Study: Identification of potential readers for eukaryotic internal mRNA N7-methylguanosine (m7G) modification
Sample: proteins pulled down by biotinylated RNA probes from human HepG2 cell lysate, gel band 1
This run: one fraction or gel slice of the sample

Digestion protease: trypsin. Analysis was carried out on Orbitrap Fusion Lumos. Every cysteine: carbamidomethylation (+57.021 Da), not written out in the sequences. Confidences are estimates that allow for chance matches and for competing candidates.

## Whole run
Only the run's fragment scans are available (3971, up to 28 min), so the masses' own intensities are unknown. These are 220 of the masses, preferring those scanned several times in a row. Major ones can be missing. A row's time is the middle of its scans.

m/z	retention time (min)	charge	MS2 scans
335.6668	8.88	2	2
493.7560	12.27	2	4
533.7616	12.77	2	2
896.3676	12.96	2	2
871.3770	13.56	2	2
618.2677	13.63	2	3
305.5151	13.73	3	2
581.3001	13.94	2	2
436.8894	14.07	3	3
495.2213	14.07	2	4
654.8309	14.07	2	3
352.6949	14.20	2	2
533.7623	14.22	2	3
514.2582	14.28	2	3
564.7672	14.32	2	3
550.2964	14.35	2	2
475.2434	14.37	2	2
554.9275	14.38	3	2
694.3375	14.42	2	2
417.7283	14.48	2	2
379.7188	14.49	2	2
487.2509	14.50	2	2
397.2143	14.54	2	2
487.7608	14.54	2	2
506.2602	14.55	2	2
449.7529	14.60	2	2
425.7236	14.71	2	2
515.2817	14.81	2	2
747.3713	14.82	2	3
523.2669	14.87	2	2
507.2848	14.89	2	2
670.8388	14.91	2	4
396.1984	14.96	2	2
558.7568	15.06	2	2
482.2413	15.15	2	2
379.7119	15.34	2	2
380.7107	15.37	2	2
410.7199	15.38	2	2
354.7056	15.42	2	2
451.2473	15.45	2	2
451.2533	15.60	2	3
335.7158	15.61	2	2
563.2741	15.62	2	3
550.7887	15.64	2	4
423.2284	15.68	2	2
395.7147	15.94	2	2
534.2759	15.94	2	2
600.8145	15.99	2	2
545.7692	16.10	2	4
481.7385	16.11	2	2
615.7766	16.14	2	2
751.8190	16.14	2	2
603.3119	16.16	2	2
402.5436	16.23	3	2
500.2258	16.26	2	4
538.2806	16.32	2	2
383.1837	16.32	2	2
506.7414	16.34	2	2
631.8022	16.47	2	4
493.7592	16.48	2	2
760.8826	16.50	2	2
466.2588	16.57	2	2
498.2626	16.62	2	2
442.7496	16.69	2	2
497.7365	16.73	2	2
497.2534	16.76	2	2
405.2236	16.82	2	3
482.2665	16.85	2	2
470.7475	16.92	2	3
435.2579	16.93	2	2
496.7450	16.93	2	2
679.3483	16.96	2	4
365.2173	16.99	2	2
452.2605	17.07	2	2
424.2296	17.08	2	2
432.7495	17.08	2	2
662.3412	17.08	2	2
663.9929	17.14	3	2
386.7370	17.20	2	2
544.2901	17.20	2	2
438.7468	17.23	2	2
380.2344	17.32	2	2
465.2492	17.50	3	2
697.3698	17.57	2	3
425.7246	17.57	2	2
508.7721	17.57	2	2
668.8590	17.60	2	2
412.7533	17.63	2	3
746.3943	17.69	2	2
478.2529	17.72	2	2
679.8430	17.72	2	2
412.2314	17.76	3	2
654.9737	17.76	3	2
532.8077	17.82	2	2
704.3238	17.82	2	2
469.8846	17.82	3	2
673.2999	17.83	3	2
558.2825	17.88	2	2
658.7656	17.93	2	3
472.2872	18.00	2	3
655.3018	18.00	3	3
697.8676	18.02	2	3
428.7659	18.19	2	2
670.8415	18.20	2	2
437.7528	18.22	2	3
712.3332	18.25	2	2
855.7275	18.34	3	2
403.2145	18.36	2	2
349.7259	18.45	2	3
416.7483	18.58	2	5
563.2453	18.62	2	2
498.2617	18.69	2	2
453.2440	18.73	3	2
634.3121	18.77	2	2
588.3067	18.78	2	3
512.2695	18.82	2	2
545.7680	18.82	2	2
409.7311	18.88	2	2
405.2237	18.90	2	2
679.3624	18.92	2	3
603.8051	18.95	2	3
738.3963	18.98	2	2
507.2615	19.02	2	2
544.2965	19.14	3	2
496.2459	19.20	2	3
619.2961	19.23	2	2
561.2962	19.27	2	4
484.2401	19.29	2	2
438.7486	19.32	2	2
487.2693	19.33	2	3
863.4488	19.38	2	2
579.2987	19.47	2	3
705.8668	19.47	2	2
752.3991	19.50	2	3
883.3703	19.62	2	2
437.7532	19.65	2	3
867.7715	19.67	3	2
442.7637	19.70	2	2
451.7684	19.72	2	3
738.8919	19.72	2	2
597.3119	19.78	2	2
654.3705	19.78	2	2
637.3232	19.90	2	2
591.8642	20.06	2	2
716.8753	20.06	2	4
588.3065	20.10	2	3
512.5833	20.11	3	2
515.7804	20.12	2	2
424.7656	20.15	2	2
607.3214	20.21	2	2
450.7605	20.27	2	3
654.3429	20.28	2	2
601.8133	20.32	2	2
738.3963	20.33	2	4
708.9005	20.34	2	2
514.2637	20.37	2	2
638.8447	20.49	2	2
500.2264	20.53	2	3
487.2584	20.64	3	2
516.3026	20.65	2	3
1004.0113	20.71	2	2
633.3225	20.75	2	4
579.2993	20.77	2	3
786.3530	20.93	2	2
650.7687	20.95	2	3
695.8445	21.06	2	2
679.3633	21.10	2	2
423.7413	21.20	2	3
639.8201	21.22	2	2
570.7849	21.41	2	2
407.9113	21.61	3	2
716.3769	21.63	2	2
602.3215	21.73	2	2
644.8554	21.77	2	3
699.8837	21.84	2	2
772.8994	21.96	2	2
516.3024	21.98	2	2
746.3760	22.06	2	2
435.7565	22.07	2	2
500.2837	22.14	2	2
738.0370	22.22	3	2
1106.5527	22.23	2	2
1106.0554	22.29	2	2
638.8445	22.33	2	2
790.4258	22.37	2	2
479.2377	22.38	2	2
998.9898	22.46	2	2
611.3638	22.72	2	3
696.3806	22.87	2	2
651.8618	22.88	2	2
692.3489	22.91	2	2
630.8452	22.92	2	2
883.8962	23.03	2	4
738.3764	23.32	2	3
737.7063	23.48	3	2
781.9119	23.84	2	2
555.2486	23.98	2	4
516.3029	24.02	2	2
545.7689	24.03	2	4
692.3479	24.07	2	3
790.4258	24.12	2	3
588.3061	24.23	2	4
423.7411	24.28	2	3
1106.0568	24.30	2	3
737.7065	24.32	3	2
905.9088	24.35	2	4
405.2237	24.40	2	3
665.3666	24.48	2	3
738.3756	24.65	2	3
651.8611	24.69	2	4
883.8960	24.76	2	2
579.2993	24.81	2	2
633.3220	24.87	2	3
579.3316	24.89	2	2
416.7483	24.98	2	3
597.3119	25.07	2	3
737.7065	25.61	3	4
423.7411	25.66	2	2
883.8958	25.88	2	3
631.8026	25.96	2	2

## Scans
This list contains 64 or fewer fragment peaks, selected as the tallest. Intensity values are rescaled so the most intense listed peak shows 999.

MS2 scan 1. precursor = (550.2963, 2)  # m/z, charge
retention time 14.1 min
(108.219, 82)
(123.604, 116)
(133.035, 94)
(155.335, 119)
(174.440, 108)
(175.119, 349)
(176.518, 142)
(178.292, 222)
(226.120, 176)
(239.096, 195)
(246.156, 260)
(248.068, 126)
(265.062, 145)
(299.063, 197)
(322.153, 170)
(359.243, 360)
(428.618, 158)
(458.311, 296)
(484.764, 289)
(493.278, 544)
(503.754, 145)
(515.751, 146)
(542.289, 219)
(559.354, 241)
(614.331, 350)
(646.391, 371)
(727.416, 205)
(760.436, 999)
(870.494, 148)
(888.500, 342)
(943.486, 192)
Fragment matches: 175.12 = y1+ +R, 246.16 = y2+ +A, 359.24 = y3+ +L, 458.31 = y4+ +V, 559.35 = y5+ +T, 646.39 = y6+ +S, 760.44 = y7+ +N, 888.50 = y8+ +Q, 493.28 = y9++ +P, 870.49 = y8-H2O+, 484.76 = y9-NH3++, 322.15 = b3-H2O+, 226.12 = int. PQ
Top candidate: NPQNSTVLAR (99%)
Protein: Treacle protein (TCOF1, Q13428)

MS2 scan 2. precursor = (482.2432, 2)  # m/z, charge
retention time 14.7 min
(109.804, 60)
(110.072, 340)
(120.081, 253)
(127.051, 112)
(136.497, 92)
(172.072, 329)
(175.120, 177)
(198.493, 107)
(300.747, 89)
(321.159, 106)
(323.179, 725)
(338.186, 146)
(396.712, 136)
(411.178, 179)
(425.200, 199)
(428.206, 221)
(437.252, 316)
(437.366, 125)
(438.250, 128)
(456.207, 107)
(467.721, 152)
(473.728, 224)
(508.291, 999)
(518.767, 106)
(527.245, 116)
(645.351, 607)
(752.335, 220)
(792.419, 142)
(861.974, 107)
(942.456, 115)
Fragment matches: 175.12 = y1+ +R, 338.19 = y2+ +Y, 437.25 = y3+ +V, 508.29 = y4+ +A, 645.35 = y5+ +H, 323.18 = y5++, 792.42 = y6+ +F, 396.71 = y6++, 172.07 = b2+ +GN, 456.21 = b4+ +FH, 527.25 = b5+ +A, 321.16 = y2-NH3+, 428.21 = a4+, 473.73 = prec-NH3++, 110.07 = immonium H, 120.08 = immonium F
Top candidate: GNFHAVYR (99%)
Protein: Protein S100-A8 (S100A8, P05109)

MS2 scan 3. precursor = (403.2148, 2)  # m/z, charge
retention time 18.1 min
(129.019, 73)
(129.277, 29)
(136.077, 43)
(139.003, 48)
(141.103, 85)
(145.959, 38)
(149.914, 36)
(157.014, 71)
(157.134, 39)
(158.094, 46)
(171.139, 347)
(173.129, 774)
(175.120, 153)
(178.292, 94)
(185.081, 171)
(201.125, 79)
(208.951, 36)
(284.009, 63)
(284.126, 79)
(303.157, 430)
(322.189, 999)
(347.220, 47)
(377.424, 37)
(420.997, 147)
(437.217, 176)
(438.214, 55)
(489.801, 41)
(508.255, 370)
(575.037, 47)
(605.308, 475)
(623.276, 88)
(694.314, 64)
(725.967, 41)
Fragment matches: 175.12 = y1+ +R, 322.19 = y2+ +F, 437.22 = y3+ +D, 508.26 = y4+ +A, 605.31 = y5+ +P, 303.16 = y5++, 201.13 = b2+ +SL, 158.09 = y1-NH3+, 173.13 = a2+, 284.13 = int. PAD
Top candidate: SLPADFR (99%)
Protein: Endoribonuclease Dicer (DICER1, Q9UPY3)

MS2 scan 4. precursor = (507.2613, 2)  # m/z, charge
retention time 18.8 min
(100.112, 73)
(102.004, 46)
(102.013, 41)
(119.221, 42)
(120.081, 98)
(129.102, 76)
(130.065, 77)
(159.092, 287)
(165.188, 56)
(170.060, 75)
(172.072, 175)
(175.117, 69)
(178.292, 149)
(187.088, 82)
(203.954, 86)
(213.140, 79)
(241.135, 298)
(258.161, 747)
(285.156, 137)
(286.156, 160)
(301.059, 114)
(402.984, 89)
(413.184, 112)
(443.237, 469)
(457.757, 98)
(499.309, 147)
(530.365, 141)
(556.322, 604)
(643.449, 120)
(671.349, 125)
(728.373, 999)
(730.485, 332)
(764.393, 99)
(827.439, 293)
Fragment matches: 175.12 = y1+ +R, 443.24 = y4+ +PNG, 556.32 = y5+ +L, 671.35 = y6+ +D, 728.37 = y7+ +G, 827.44 = y8+ +V, 286.16 = b2+ +WV, 258.16 = a2+, 172.07 = int. NG, 159.09 = immonium W
Top candidate: WVGDLPNGR (99%)
Protein: Mucin-like protein 1 (MUCL1, Q96DR8)

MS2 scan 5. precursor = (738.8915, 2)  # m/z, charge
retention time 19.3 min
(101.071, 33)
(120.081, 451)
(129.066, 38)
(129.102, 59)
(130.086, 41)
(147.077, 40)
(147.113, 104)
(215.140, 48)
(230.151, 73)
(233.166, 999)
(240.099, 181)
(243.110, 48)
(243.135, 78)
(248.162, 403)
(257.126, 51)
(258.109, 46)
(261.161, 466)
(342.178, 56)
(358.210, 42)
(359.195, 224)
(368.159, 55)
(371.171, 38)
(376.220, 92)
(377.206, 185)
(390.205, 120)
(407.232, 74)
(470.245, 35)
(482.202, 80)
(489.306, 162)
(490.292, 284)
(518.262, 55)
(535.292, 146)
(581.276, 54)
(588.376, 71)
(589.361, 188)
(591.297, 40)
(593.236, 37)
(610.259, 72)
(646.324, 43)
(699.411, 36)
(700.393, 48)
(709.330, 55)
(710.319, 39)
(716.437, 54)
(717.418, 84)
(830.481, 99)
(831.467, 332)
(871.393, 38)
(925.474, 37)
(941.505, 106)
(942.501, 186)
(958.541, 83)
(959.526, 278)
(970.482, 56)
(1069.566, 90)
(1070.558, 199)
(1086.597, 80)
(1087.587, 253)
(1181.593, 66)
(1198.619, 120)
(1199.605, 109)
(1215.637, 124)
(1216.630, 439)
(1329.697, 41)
Fragment matches: 147.11 = y1+ +K, 248.16 = y2+ +T, 377.21 = y3+ +E, 490.29 = y4+ +L, 589.36 = y5+ +V, 717.42 = y6+ +Q, 831.47 = y7+ +N, 959.53 = y8+ +Q, 1087.59 = y9+ +Q, 1216.63 = y10+ +E, 1329.70 = y11+ +L, 261.16 = b2+ +FL, 390.21 = b3+ +E, 518.26 = b4+ +Q, 646.32 = b5+ +Q, 129.10 = y1-H2O+, 130.09 = y1-NH3+, 230.15 = y2-H2O+, 359.20 = y3-H2O+, 699.41 = y6-H2O+, 700.39 = y6-NH3+, 407.23 = y7-H2O++, 941.51 = y8-H2O+, 942.50 = y8-NH3+, 1069.57 = y9-H2O+, 1070.56 = y9-NH3+, 535.29 = y9-H2O++, 1198.62 = y10-H2O+, 1199.61 = y10-NH3+, 871.39 = b7-NH3+, 970.48 = b8-NH3+, 233.17 = a2+, 215.14 = int. LE-CO, 240.10 = int. EQ-H2O, 243.11 = int. QN, 243.14 = int. LE, 257.13 = int. QQ, 258.11 = int. EQ, 342.18 = int. NQV, 371.17 = int. QQN, 101.07 = immonium Q, 120.08 = immonium F
Top candidate: FLEQQNQVLETK (99%)
Protein: Keratin, type II cytoskeletal 71 (KRT71, Q3SY84) (or a close relative), a common contaminant

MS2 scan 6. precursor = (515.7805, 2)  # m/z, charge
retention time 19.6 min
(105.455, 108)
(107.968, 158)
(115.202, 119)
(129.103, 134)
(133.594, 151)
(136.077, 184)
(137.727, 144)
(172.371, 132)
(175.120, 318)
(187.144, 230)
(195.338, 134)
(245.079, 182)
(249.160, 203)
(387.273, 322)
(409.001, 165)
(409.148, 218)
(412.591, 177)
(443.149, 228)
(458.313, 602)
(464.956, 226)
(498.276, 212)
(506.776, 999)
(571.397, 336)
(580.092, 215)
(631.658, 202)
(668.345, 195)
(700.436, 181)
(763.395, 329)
Fragment matches: 175.12 = y1+ +R, 387.27 = y3+ +LV, 458.31 = y4+ +A, 571.40 = y5+ +L, 700.44 = y6+ +E, 443.15 = b4-NH3+, 506.78 = prec-H2O++, 245.08 = int. DE
Top candidate: QSDELALVR (99%)
Protein: Ribosome-binding protein 1 (RRBP1, Q9P2E9)

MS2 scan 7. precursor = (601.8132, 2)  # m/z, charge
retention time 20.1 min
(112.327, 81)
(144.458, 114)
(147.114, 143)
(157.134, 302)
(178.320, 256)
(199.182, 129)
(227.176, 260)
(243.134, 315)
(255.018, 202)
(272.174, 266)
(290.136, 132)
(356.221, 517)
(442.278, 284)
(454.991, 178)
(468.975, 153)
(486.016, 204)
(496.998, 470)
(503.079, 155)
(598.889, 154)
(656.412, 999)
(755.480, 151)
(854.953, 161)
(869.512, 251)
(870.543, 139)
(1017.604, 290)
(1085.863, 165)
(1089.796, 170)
Fragment matches: 272.17 = y2+ +PR, 442.28 = y4+ +GI, 656.41 = y6+ +TL, 755.48 = y7+ +V, 869.51 = y8+ +N
Top candidate: GEM[+15.9949]NVTLGIPR (99%)
Protein: DNA-directed RNA polymerase I subunit RPA1 (POLR1A, O95602)

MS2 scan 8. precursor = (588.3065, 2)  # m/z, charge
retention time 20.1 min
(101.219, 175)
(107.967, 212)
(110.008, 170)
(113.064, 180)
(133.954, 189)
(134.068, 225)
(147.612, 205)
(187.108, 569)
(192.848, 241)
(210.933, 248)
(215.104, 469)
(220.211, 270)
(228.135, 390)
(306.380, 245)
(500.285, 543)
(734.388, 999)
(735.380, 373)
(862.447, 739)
Fragment matches: 500.29 = y4+, 734.39 = y6+ +AY, 862.45 = y7+ +Q, 215.10 = b2+ +DV, 187.11 = a2+, 228.14 = int. VQ
Top candidate: DVVQAYPEVR (90%)
Protein: ATP-dependent RNA helicase A (DHX9, Q08211)

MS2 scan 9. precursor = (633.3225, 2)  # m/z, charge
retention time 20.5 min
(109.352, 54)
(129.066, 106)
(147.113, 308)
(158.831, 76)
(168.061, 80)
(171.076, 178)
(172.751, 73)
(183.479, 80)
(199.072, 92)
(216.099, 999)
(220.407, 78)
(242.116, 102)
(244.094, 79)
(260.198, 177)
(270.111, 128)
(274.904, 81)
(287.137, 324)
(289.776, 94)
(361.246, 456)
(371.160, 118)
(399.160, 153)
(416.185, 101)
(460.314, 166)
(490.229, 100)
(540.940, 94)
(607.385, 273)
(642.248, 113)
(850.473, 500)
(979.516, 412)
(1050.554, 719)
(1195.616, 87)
Fragment matches: 147.11 = y1+ +K, 260.20 = y2+ +I, 361.25 = y3+ +T, 460.31 = y4+ +V, 607.39 = y5+ +F, 850.47 = y7+ +NE, 979.52 = y8+ +E, 1050.55 = y9+ +A, 216.10 = b2+ +TN, 287.14 = b3+ +A, 416.19 = b4+ +E, 199.07 = b2-NH3+, 270.11 = b3-NH3+, 244.09 = int. EN, 490.23 = int. NEFV
Top candidate: TNAENEFVTIK (99%)
Protein: Keratin, type II cytoskeletal 1 (KRT1, P04264) (or a close relative), a common contaminant

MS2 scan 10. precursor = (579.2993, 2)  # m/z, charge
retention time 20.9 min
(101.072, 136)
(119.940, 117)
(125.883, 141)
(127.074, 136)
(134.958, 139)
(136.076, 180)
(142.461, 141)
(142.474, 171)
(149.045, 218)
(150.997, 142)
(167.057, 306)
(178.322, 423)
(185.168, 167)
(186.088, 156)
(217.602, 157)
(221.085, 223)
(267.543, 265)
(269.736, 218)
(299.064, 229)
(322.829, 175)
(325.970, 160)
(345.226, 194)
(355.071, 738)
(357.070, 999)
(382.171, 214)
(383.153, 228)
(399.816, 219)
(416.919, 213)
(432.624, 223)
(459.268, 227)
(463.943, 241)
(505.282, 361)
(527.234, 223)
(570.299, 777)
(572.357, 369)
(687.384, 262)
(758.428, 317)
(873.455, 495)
Fragment matches: 345.23 = y3+ +GLR, 459.27 = y4+ +N, 572.36 = y5+ +I, 687.38 = y6+ +D, 758.43 = y7+ +A, 873.46 = y8+ +D, 186.09 = b2+ +QG, 382.17 = b4-H2O+, 383.15 = b4-NH3+, 101.07 = a1+, 570.30 = prec-H2O++
Top candidate: QGVDADINGLR (99%)
Protein: Keratin, type I cytoskeletal 9 (KRT9, P35527) (or a close relative), a common contaminant

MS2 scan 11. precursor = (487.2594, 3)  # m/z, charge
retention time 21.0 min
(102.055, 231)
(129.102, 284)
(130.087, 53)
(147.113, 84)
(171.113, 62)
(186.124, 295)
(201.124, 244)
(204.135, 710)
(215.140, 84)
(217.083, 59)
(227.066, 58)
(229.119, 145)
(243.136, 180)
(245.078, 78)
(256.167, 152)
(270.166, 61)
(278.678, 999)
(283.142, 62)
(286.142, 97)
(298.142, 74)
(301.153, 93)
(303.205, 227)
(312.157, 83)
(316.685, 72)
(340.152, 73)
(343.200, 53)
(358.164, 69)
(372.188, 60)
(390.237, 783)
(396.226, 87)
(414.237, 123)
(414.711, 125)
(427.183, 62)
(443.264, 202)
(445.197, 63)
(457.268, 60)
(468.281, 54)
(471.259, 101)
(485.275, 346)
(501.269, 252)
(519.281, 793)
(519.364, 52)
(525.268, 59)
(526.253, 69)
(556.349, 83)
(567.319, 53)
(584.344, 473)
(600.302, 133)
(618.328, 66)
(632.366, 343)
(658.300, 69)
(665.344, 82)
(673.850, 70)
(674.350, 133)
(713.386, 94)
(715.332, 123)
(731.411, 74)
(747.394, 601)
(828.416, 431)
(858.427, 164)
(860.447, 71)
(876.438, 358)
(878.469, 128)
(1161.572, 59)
Fragment matches: 147.11 = y1+ +K, 204.14 = y2+ +G, 303.21 = y3+ +V, 390.24 = y4+ +S, 519.28 = y5+ +E, 632.37 = y6+ +L, 316.69 = y6++, 747.39 = y7+ +D, 876.44 = y8+ +E, 1161.57 = y11+ +DAV, 673.85 = y13++ +GK, 171.11 = b2+ +LG, 414.24 = b4+ +KD, 485.28 = b5+ +A, 584.34 = b6+ +V, 713.39 = b7+ +E, 828.42 = b8+ +D, 414.71 = b8++, 471.26 = b9++ +L, 129.10 = y1-H2O+, 130.09 = y1-NH3+, 186.12 = y2-H2O+, 501.27 = y5-H2O+, 858.43 = y8-H2O+, 396.23 = b4-H2O+, 567.32 = b6-NH3+, 556.35 = a6+, 201.12 = int. VE-CO, 215.14 = int. LE-CO, 217.08 = int. ES, 227.07 = int. ED-H2O, 229.12 = int. VE, 243.14 = int. LE, 245.08 = int. ED, 286.14 = int. DAV, 301.15 = int. GKD, 340.15 = int. EDL-H2O, 358.16 = int. EDL, 372.19 = int. GKDA, 445.20 = int. DLES, 102.06 = immonium E
Top candidate: LGKDAVEDLESVGK (99%)
Protein: Dermcidin (DCD, P81605), a common contaminant

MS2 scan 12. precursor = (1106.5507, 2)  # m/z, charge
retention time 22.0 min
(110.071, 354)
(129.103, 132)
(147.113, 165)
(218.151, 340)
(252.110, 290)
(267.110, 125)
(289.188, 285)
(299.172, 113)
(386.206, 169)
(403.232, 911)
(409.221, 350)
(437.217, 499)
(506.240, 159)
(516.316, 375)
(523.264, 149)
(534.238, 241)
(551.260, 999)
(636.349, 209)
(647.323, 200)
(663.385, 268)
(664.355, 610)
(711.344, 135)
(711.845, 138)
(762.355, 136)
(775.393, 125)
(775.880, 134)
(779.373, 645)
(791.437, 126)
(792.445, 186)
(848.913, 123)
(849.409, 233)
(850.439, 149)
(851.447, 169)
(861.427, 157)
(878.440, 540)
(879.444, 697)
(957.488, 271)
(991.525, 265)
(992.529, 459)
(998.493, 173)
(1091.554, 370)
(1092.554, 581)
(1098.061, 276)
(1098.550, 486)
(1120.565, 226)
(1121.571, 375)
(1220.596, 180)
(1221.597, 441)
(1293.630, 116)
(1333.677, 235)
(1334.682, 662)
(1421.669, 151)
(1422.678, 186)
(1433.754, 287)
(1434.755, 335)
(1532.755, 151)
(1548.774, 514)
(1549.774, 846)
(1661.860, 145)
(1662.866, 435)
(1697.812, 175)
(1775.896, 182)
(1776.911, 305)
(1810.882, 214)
Fragment matches: 147.11 = y1+ +K, 218.15 = y2+ +A, 289.19 = y3+ +A, 403.23 = y4+ +N, 516.32 = y5+ +I, 663.39 = y6+ +F, 791.44 = y7+ +Q, 1092.55 = y10+ +GN[+0.9840]E, 1221.60 = y11+ +E, 1334.68 = y12+ +L, 1433.75 = y13+ +V, 1548.77 = y14+ +D, 1661.86 = y15+ +I, 1775.90 = y16+ +N, 437.22 = b4+, 551.26 = b5+ +N, 664.36 = b6+ +I, 779.37 = b7+ +D, 878.44 = b8+ +V, 991.53 = b9+ +L, 1120.57 = b10+ +E, 1421.67 = b13+ +GN[+0.9840]E, 711.34 = b13++, 848.91 = b15++ +QF, 129.10 = y1-H2O+, 386.21 = y4-NH3+, 879.44 = y16-H2O++, 534.24 = b5-NH3+, 647.32 = b6-NH3+, 762.36 = b7-NH3+, 861.43 = b8-NH3+, 409.22 = a4+, 523.26 = a5+, 636.35 = a6+, 1098.06 = prec-NH3++, 252.11 = int. HN, 267.11 = int. EH, 299.17 = int. INA, 110.07 = immonium H, 711.85 = b13++ isotope, 849.41 = b15++ isotope, 1422.68 = b13+ isotope, 1434.76 = y13+ isotope, 1549.77 = y14+ isotope, 1776.91 = y16+ isotope
Top candidate: LGEHNIDVLEGN[+0.9840]EQFINAAK (80%) / anything else (20%)
Protein: Trypsin (P00761, Sus scrofa), a common contaminant, if the peptide is right

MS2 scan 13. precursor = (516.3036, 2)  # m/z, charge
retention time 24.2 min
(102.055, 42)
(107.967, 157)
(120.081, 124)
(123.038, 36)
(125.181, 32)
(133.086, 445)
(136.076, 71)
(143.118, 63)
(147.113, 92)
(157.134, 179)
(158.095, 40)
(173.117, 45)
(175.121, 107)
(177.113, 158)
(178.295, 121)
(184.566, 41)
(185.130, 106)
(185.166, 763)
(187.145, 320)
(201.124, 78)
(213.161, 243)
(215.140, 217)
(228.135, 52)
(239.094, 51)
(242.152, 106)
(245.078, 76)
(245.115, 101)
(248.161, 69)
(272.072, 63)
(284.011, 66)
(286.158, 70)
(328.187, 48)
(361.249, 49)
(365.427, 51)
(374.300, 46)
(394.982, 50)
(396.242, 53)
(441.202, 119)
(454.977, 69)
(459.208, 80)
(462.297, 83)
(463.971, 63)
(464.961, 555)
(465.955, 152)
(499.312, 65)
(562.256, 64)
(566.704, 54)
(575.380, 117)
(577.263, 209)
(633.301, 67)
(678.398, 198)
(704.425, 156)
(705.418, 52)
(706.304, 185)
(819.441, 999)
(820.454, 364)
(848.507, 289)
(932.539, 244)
Fragment matches: 147.11 = y1+ +K, 248.16 = y2+ +T, 361.25 = y3+ +L, 462.30 = y4+ +T, 575.38 = y5+ +L, 704.43 = y6+ +E, 819.44 = y7+ +D, 932.54 = y8+ +L, 213.16 = b2+ +VL, 328.19 = b3+ +D, 185.17 = a2+, 459.21 = int. DELT, 102.06 = immonium E
Top candidate: VLDELTLTK (99%)
Protein: Keratin, type I cytoskeletal 10 (KRT10, P13645) (or a close relative), a common contaminant

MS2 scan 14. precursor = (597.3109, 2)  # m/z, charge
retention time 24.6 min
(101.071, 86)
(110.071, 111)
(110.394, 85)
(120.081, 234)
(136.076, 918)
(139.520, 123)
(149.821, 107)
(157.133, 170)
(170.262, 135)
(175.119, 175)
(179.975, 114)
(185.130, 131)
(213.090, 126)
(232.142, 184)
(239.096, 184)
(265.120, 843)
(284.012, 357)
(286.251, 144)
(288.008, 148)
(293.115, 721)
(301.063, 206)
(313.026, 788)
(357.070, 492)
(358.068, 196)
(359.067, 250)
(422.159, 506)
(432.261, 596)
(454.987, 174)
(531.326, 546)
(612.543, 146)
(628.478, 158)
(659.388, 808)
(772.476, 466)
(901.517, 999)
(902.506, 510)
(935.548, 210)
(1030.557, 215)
Fragment matches: 175.12 = y1+ +R, 232.14 = y2+ +G, 432.26 = y4+ +TV, 531.33 = y5+ +V, 659.39 = y6+ +Q, 772.48 = y7+ +L, 901.52 = y8+ +E, 1030.56 = y9+ +E, 293.12 = b2+ +YE, 422.16 = b3+ +E, 265.12 = a2+, 101.07 = immonium Q, 136.08 = immonium Y
Top candidate: YEELQVTVGR (99%)
Protein: Keratin, type II cytoskeletal 2 epidermal (KRT2, P35908) (or a close relative), a common contaminant

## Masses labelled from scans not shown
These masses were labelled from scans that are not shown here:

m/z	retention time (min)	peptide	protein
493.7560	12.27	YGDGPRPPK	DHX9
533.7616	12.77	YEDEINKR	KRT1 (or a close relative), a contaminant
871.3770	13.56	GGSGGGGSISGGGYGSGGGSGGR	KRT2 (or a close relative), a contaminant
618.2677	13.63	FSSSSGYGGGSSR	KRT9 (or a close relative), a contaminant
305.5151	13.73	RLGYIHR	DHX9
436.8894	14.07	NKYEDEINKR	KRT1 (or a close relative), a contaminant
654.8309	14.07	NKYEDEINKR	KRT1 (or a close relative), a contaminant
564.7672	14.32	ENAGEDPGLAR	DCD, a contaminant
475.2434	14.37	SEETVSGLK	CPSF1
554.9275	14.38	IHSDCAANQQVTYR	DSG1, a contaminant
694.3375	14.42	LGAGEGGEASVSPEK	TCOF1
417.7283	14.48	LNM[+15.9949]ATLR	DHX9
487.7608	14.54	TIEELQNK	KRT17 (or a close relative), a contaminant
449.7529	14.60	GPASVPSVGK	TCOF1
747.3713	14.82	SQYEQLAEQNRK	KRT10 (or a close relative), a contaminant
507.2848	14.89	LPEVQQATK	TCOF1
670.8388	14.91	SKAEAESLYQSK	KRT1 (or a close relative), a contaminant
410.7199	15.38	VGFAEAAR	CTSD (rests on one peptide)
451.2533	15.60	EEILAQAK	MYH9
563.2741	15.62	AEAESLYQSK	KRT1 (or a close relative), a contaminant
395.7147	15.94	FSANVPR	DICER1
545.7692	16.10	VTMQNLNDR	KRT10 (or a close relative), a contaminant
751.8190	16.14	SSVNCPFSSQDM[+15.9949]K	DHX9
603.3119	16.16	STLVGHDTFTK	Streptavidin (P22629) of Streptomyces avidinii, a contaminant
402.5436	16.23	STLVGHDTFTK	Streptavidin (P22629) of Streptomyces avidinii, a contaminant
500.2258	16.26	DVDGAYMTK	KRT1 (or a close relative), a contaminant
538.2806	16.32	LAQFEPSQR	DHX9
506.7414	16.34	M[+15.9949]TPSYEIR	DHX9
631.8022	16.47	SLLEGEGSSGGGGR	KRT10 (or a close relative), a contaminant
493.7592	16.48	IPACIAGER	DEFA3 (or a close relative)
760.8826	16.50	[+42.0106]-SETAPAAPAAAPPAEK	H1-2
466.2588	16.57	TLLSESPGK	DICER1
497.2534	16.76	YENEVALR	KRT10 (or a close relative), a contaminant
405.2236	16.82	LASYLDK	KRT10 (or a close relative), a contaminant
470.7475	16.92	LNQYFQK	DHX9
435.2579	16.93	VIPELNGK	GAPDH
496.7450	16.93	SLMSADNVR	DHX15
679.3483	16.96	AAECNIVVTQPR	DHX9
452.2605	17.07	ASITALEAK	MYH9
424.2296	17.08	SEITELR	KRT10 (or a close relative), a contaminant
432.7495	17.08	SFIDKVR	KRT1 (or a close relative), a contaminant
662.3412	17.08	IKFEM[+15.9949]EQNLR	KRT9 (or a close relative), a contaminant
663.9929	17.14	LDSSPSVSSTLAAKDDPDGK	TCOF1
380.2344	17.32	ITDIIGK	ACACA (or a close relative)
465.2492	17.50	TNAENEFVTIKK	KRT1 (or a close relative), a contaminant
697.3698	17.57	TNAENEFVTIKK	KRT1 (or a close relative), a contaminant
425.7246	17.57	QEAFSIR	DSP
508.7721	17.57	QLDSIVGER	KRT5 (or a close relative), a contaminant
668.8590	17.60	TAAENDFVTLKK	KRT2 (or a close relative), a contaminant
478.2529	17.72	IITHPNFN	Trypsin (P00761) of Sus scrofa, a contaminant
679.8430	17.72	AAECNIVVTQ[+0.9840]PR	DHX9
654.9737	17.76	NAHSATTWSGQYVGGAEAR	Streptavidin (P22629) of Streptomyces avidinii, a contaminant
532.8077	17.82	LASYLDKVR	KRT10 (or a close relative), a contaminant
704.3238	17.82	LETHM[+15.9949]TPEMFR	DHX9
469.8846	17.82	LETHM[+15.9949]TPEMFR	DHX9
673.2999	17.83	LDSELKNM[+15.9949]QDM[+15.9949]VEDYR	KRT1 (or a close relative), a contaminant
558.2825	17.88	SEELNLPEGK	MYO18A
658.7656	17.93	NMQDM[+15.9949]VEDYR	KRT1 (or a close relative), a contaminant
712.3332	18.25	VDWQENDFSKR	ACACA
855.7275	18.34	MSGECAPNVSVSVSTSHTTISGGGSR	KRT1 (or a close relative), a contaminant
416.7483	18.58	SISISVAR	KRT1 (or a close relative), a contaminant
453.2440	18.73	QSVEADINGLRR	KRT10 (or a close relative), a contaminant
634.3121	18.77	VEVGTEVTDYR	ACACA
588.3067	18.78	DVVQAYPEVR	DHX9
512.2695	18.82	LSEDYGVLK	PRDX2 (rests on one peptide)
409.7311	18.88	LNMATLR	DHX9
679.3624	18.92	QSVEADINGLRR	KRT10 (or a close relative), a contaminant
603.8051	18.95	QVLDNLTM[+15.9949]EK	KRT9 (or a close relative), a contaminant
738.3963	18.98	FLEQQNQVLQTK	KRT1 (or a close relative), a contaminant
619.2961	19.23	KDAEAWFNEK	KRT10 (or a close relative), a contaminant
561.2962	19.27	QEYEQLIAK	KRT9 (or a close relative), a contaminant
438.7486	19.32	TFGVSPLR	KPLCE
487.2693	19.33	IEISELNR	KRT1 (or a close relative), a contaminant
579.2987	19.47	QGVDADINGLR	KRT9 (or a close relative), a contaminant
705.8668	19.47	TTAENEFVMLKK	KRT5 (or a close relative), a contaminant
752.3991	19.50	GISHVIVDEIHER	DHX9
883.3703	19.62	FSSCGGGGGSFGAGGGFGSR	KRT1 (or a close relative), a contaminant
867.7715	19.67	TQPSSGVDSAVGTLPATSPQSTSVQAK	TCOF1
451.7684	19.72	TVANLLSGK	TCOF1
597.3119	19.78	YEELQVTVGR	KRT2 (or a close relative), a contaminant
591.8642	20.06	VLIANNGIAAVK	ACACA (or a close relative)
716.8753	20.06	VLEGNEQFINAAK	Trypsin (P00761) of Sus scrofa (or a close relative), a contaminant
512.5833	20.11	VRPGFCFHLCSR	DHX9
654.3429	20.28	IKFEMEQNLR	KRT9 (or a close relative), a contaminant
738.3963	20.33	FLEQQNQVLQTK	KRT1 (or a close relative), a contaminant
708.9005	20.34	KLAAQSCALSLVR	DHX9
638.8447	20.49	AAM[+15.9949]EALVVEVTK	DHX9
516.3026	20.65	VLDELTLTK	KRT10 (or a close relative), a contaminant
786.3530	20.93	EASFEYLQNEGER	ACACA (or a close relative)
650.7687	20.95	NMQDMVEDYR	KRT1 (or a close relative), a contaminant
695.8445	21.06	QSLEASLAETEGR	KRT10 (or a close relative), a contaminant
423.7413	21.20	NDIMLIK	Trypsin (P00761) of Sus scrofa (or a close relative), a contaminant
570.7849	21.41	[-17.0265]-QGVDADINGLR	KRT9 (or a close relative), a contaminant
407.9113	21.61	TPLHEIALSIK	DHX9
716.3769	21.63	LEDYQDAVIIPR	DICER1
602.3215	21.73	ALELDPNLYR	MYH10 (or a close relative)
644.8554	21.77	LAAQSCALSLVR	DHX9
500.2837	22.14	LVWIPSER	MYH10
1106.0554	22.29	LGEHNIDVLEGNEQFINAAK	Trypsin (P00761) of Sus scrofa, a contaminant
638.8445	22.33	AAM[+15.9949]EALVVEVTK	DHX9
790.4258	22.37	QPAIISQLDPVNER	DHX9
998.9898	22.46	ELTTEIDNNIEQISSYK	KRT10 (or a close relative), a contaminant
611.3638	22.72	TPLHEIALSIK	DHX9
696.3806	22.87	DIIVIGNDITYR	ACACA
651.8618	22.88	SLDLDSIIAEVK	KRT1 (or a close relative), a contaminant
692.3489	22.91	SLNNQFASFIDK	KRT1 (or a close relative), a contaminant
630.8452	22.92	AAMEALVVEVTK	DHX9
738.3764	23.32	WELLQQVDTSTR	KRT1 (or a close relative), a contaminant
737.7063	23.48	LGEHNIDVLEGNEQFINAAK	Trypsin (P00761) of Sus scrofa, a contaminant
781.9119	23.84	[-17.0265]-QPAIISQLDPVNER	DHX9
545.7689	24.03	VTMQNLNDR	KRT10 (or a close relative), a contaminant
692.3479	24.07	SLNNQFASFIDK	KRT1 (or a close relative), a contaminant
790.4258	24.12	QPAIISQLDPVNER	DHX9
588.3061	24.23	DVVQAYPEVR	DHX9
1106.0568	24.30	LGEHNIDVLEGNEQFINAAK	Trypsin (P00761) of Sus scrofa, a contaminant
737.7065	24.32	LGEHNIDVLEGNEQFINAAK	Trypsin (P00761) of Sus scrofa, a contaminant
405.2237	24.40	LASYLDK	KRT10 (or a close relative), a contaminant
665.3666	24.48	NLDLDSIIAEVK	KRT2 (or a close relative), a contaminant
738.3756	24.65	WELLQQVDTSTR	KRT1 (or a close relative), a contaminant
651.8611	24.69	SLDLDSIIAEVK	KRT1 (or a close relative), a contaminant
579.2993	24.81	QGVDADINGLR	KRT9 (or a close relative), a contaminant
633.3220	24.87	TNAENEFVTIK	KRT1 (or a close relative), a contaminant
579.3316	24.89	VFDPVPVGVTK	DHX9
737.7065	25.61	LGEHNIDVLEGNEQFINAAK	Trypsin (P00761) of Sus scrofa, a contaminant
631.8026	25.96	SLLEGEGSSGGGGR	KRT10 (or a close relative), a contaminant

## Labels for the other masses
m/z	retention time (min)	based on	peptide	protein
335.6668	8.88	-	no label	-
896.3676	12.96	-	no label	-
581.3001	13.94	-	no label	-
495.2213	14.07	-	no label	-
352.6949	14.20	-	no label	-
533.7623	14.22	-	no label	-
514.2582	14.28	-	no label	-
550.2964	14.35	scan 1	NPQNSTVLAR	TCOF1
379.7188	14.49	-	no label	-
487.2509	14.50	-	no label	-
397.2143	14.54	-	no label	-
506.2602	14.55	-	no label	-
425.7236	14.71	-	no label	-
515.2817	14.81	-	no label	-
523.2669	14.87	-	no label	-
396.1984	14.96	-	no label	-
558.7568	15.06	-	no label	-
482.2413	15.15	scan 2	GNFHAVYR	S100A8
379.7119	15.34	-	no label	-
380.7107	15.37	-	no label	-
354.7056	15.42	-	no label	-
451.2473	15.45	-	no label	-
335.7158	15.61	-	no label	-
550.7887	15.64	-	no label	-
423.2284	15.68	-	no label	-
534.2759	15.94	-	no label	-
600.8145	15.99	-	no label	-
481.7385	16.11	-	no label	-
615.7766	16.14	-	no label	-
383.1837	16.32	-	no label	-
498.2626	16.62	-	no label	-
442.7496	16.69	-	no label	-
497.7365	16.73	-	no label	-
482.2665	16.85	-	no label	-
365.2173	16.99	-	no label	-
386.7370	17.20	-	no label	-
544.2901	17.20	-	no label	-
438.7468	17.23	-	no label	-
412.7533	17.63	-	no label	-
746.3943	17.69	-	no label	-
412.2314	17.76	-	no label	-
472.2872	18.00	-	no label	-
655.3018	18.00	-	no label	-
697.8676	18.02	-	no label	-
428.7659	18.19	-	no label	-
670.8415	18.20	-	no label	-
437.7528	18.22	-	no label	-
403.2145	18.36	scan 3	SLPADFR	DICER1
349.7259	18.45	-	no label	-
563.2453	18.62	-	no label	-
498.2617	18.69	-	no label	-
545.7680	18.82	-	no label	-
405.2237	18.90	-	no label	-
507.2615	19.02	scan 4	WVGDLPNGR	MUCL1
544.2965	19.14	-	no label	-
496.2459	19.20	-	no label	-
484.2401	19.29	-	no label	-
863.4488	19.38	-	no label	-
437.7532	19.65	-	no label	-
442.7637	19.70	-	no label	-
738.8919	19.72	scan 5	FLEQQNQVLETK	KRT71 (or a close relative), a contaminant
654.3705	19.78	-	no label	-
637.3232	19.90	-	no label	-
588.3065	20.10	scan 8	DVVQAYPEVR	DHX9
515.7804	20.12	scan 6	QSDELALVR	RRBP1
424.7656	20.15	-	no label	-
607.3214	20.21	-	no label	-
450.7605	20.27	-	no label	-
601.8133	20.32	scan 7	GEM[+15.9949]NVTLGIPR	POLR1A
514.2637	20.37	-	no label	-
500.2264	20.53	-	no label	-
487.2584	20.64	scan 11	LGKDAVEDLESVGK	DCD, a contaminant
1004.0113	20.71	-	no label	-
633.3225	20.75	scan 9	TNAENEFVTIK	KRT1 (or a close relative), a contaminant
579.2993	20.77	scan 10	QGVDADINGLR	KRT9 (or a close relative), a contaminant
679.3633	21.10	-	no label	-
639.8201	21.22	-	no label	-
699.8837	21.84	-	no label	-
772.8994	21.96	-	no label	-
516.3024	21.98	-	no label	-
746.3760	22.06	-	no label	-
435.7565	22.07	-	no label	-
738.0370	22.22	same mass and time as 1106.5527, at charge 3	LGEHNIDVLEGN[+0.9840]EQFINAAK (uncertain)	Trypsin (P00761) of Sus scrofa, a contaminant, if the peptide is right
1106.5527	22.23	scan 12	LGEHNIDVLEGN[+0.9840]EQFINAAK (uncertain)	Trypsin (P00761) of Sus scrofa, a contaminant, if the peptide is right
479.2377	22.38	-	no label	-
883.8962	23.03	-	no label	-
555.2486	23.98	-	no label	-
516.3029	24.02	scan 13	VLDELTLTK	KRT10 (or a close relative), a contaminant
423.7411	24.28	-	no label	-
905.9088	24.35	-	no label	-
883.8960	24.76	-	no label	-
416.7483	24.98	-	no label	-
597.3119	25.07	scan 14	YEELQVTVGR	KRT2 (or a close relative), a contaminant
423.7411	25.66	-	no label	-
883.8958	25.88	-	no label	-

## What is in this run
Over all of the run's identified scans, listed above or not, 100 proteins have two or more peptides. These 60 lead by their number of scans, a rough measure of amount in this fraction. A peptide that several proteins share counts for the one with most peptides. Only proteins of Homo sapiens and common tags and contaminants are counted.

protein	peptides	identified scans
Keratin, type II cytoskeletal 1 (KRT1, P04264), a common contaminant	46	172
ATP-dependent RNA helicase A (DHX9, Q08211)	62	148
Acetyl-CoA carboxylase 1 (ACACA, Q13085)	90	139
Keratin, type I cytoskeletal 10 (KRT10, P13645), a common contaminant	37	102
Trypsin (P00761, Sus scrofa), a common contaminant	21	94
Myosin-10 (MYH10, P35580)	75	93
Keratin, type I cytoskeletal 9 (KRT9, P35527), a common contaminant	25	70
Myosin-9 (MYH9, P35579)	55	69
Endoribonuclease Dicer (DICER1, Q9UPY3)	53	68
Treacle protein (TCOF1, Q13428)	45	67
Keratin, type II cytoskeletal 2 epidermal (KRT2, P35908), a common contaminant	29	47
DNA-directed RNA polymerase I subunit RPA1 (POLR1A, O95602)	33	38
DNA topoisomerase 1 (TOP1, P11387)	26	33
Keratin, type II cytoskeletal 5 (KRT5, P13647), a common contaminant	21	28
Keratin, type I cytoskeletal 14 (KRT14, P02533), a common contaminant	21	28
Protein RRP5 homolog (PDCD11, Q14690)	22	27
Calcineurin-binding protein cabin-1 (CABIN1, Q9Y6J0)	25	25
Acetyl-CoA carboxylase 2 (ACACB, O00763)	23	24
Protein SON (SON, P18583)	21	22
Cleavage and polyadenylation specificity factor subunit 1 (CPSF1, Q10570)	20	22
Hornerin (HRNR, Q86YZ3), a common contaminant	13	22
Desmoplakin (DSP, P15924)	18	19
Interleukin enhancer-binding factor 3 (ILF3, Q12906)	16	19
Pyruvate carboxylase, mitochondrial (PC, P11498)	18	18
Fibronectin (FN1, P02751)	17	18
NFX1-type zinc finger-containing protein 1 (ZNFX1, Q9P2E3)	15	16
Albumin (ALB, P02768)	14	16
ATP-dependent RNA helicase DHX30 (DHX30, Q7L2E3)	15	15
Double-stranded RNA-specific adenosine deaminase (ADAR, P55265)	13	14
Keratin, type II cytoskeletal 6B (KRT6B, P04259), a common contaminant	12	13
Keratin, type II cytoskeletal 1b (KRT77, Q7Z794), a common contaminant	11	13
Histone H1.4 (H1-4, P10412)	10	13
Unconventional myosin-Vb (MYO5B, Q9ULV0)	12	12
YLP motif-containing protein 1 (YLPM1, P49750)	10	11
Junction plakoglobin (JUP, P14923)	9	11
pre-mRNA 3' end processing protein WDR33 (WDR33, Q9C0J8)	9	10
Keratin, type II cytoskeletal 71 (KRT71, Q3SY84), a common contaminant	9	10
Actin, cytoplasmic 2 (ACTG1, P63261) (or a close relative)	8	10
Keratin, type I cytoskeletal 17 (KRT17, Q04695), a common contaminant	9	9
E3 ubiquitin-protein ligase TTC3 (TTC3, P53804)	9	9
U5 small nuclear ribonucleoprotein 200 kDa helicase (SNRNP200, O75643)	9	9
Desmoglein-1 (DSG1, Q02413), a common contaminant	8	8
Keratin, type I cytoskeletal 16 (KRT16, P08779), a common contaminant	7	8
Streptavidin (P22629, Streptomyces avidinii), a common contaminant	2	7
ATP-dependent RNA helicase DHX15 (DHX15, O43143)	6	6
Insulin-like growth factor 2 mRNA-binding protein 1 (IGF2BP1, Q9NZI8)	6	6
Caspase-14 (CASP14, P31944), a common contaminant	6	6
Cystatin-A (CSTA, P01040)	5	6
Dermcidin (DCD, P81605), a common contaminant	3	6
Glyceraldehyde-3-phosphate dehydrogenase (GAPDH, P04406)	5	5
5'-3' exoribonuclease 1 (XRN1, Q8IZH2)	5	5
Keratinocyte proline-rich protein (KPRP, Q5T749), a common contaminant	5	5
Syndecan-2 (SDC2, P34741)	5	5
3'-5' RNA helicase YTHDC2 (YTHDC2, Q9H6S0)	5	5
Unconventional myosin-XVIIIa (MYO18A, Q92614)	4	5
Desmocollin-1 (DSC1, Q08554), a common contaminant	4	4
Myosin-14 (MYH14, Q7Z406)	4	4
Keratin, type I cytoskeletal 27 (KRT27, Q7Z3Y8), a common contaminant	4	4
Annexin A2 (ANXA2, P07355)	4	4
Filaggrin-2 (FLG2, Q5D862), a common contaminant	4	4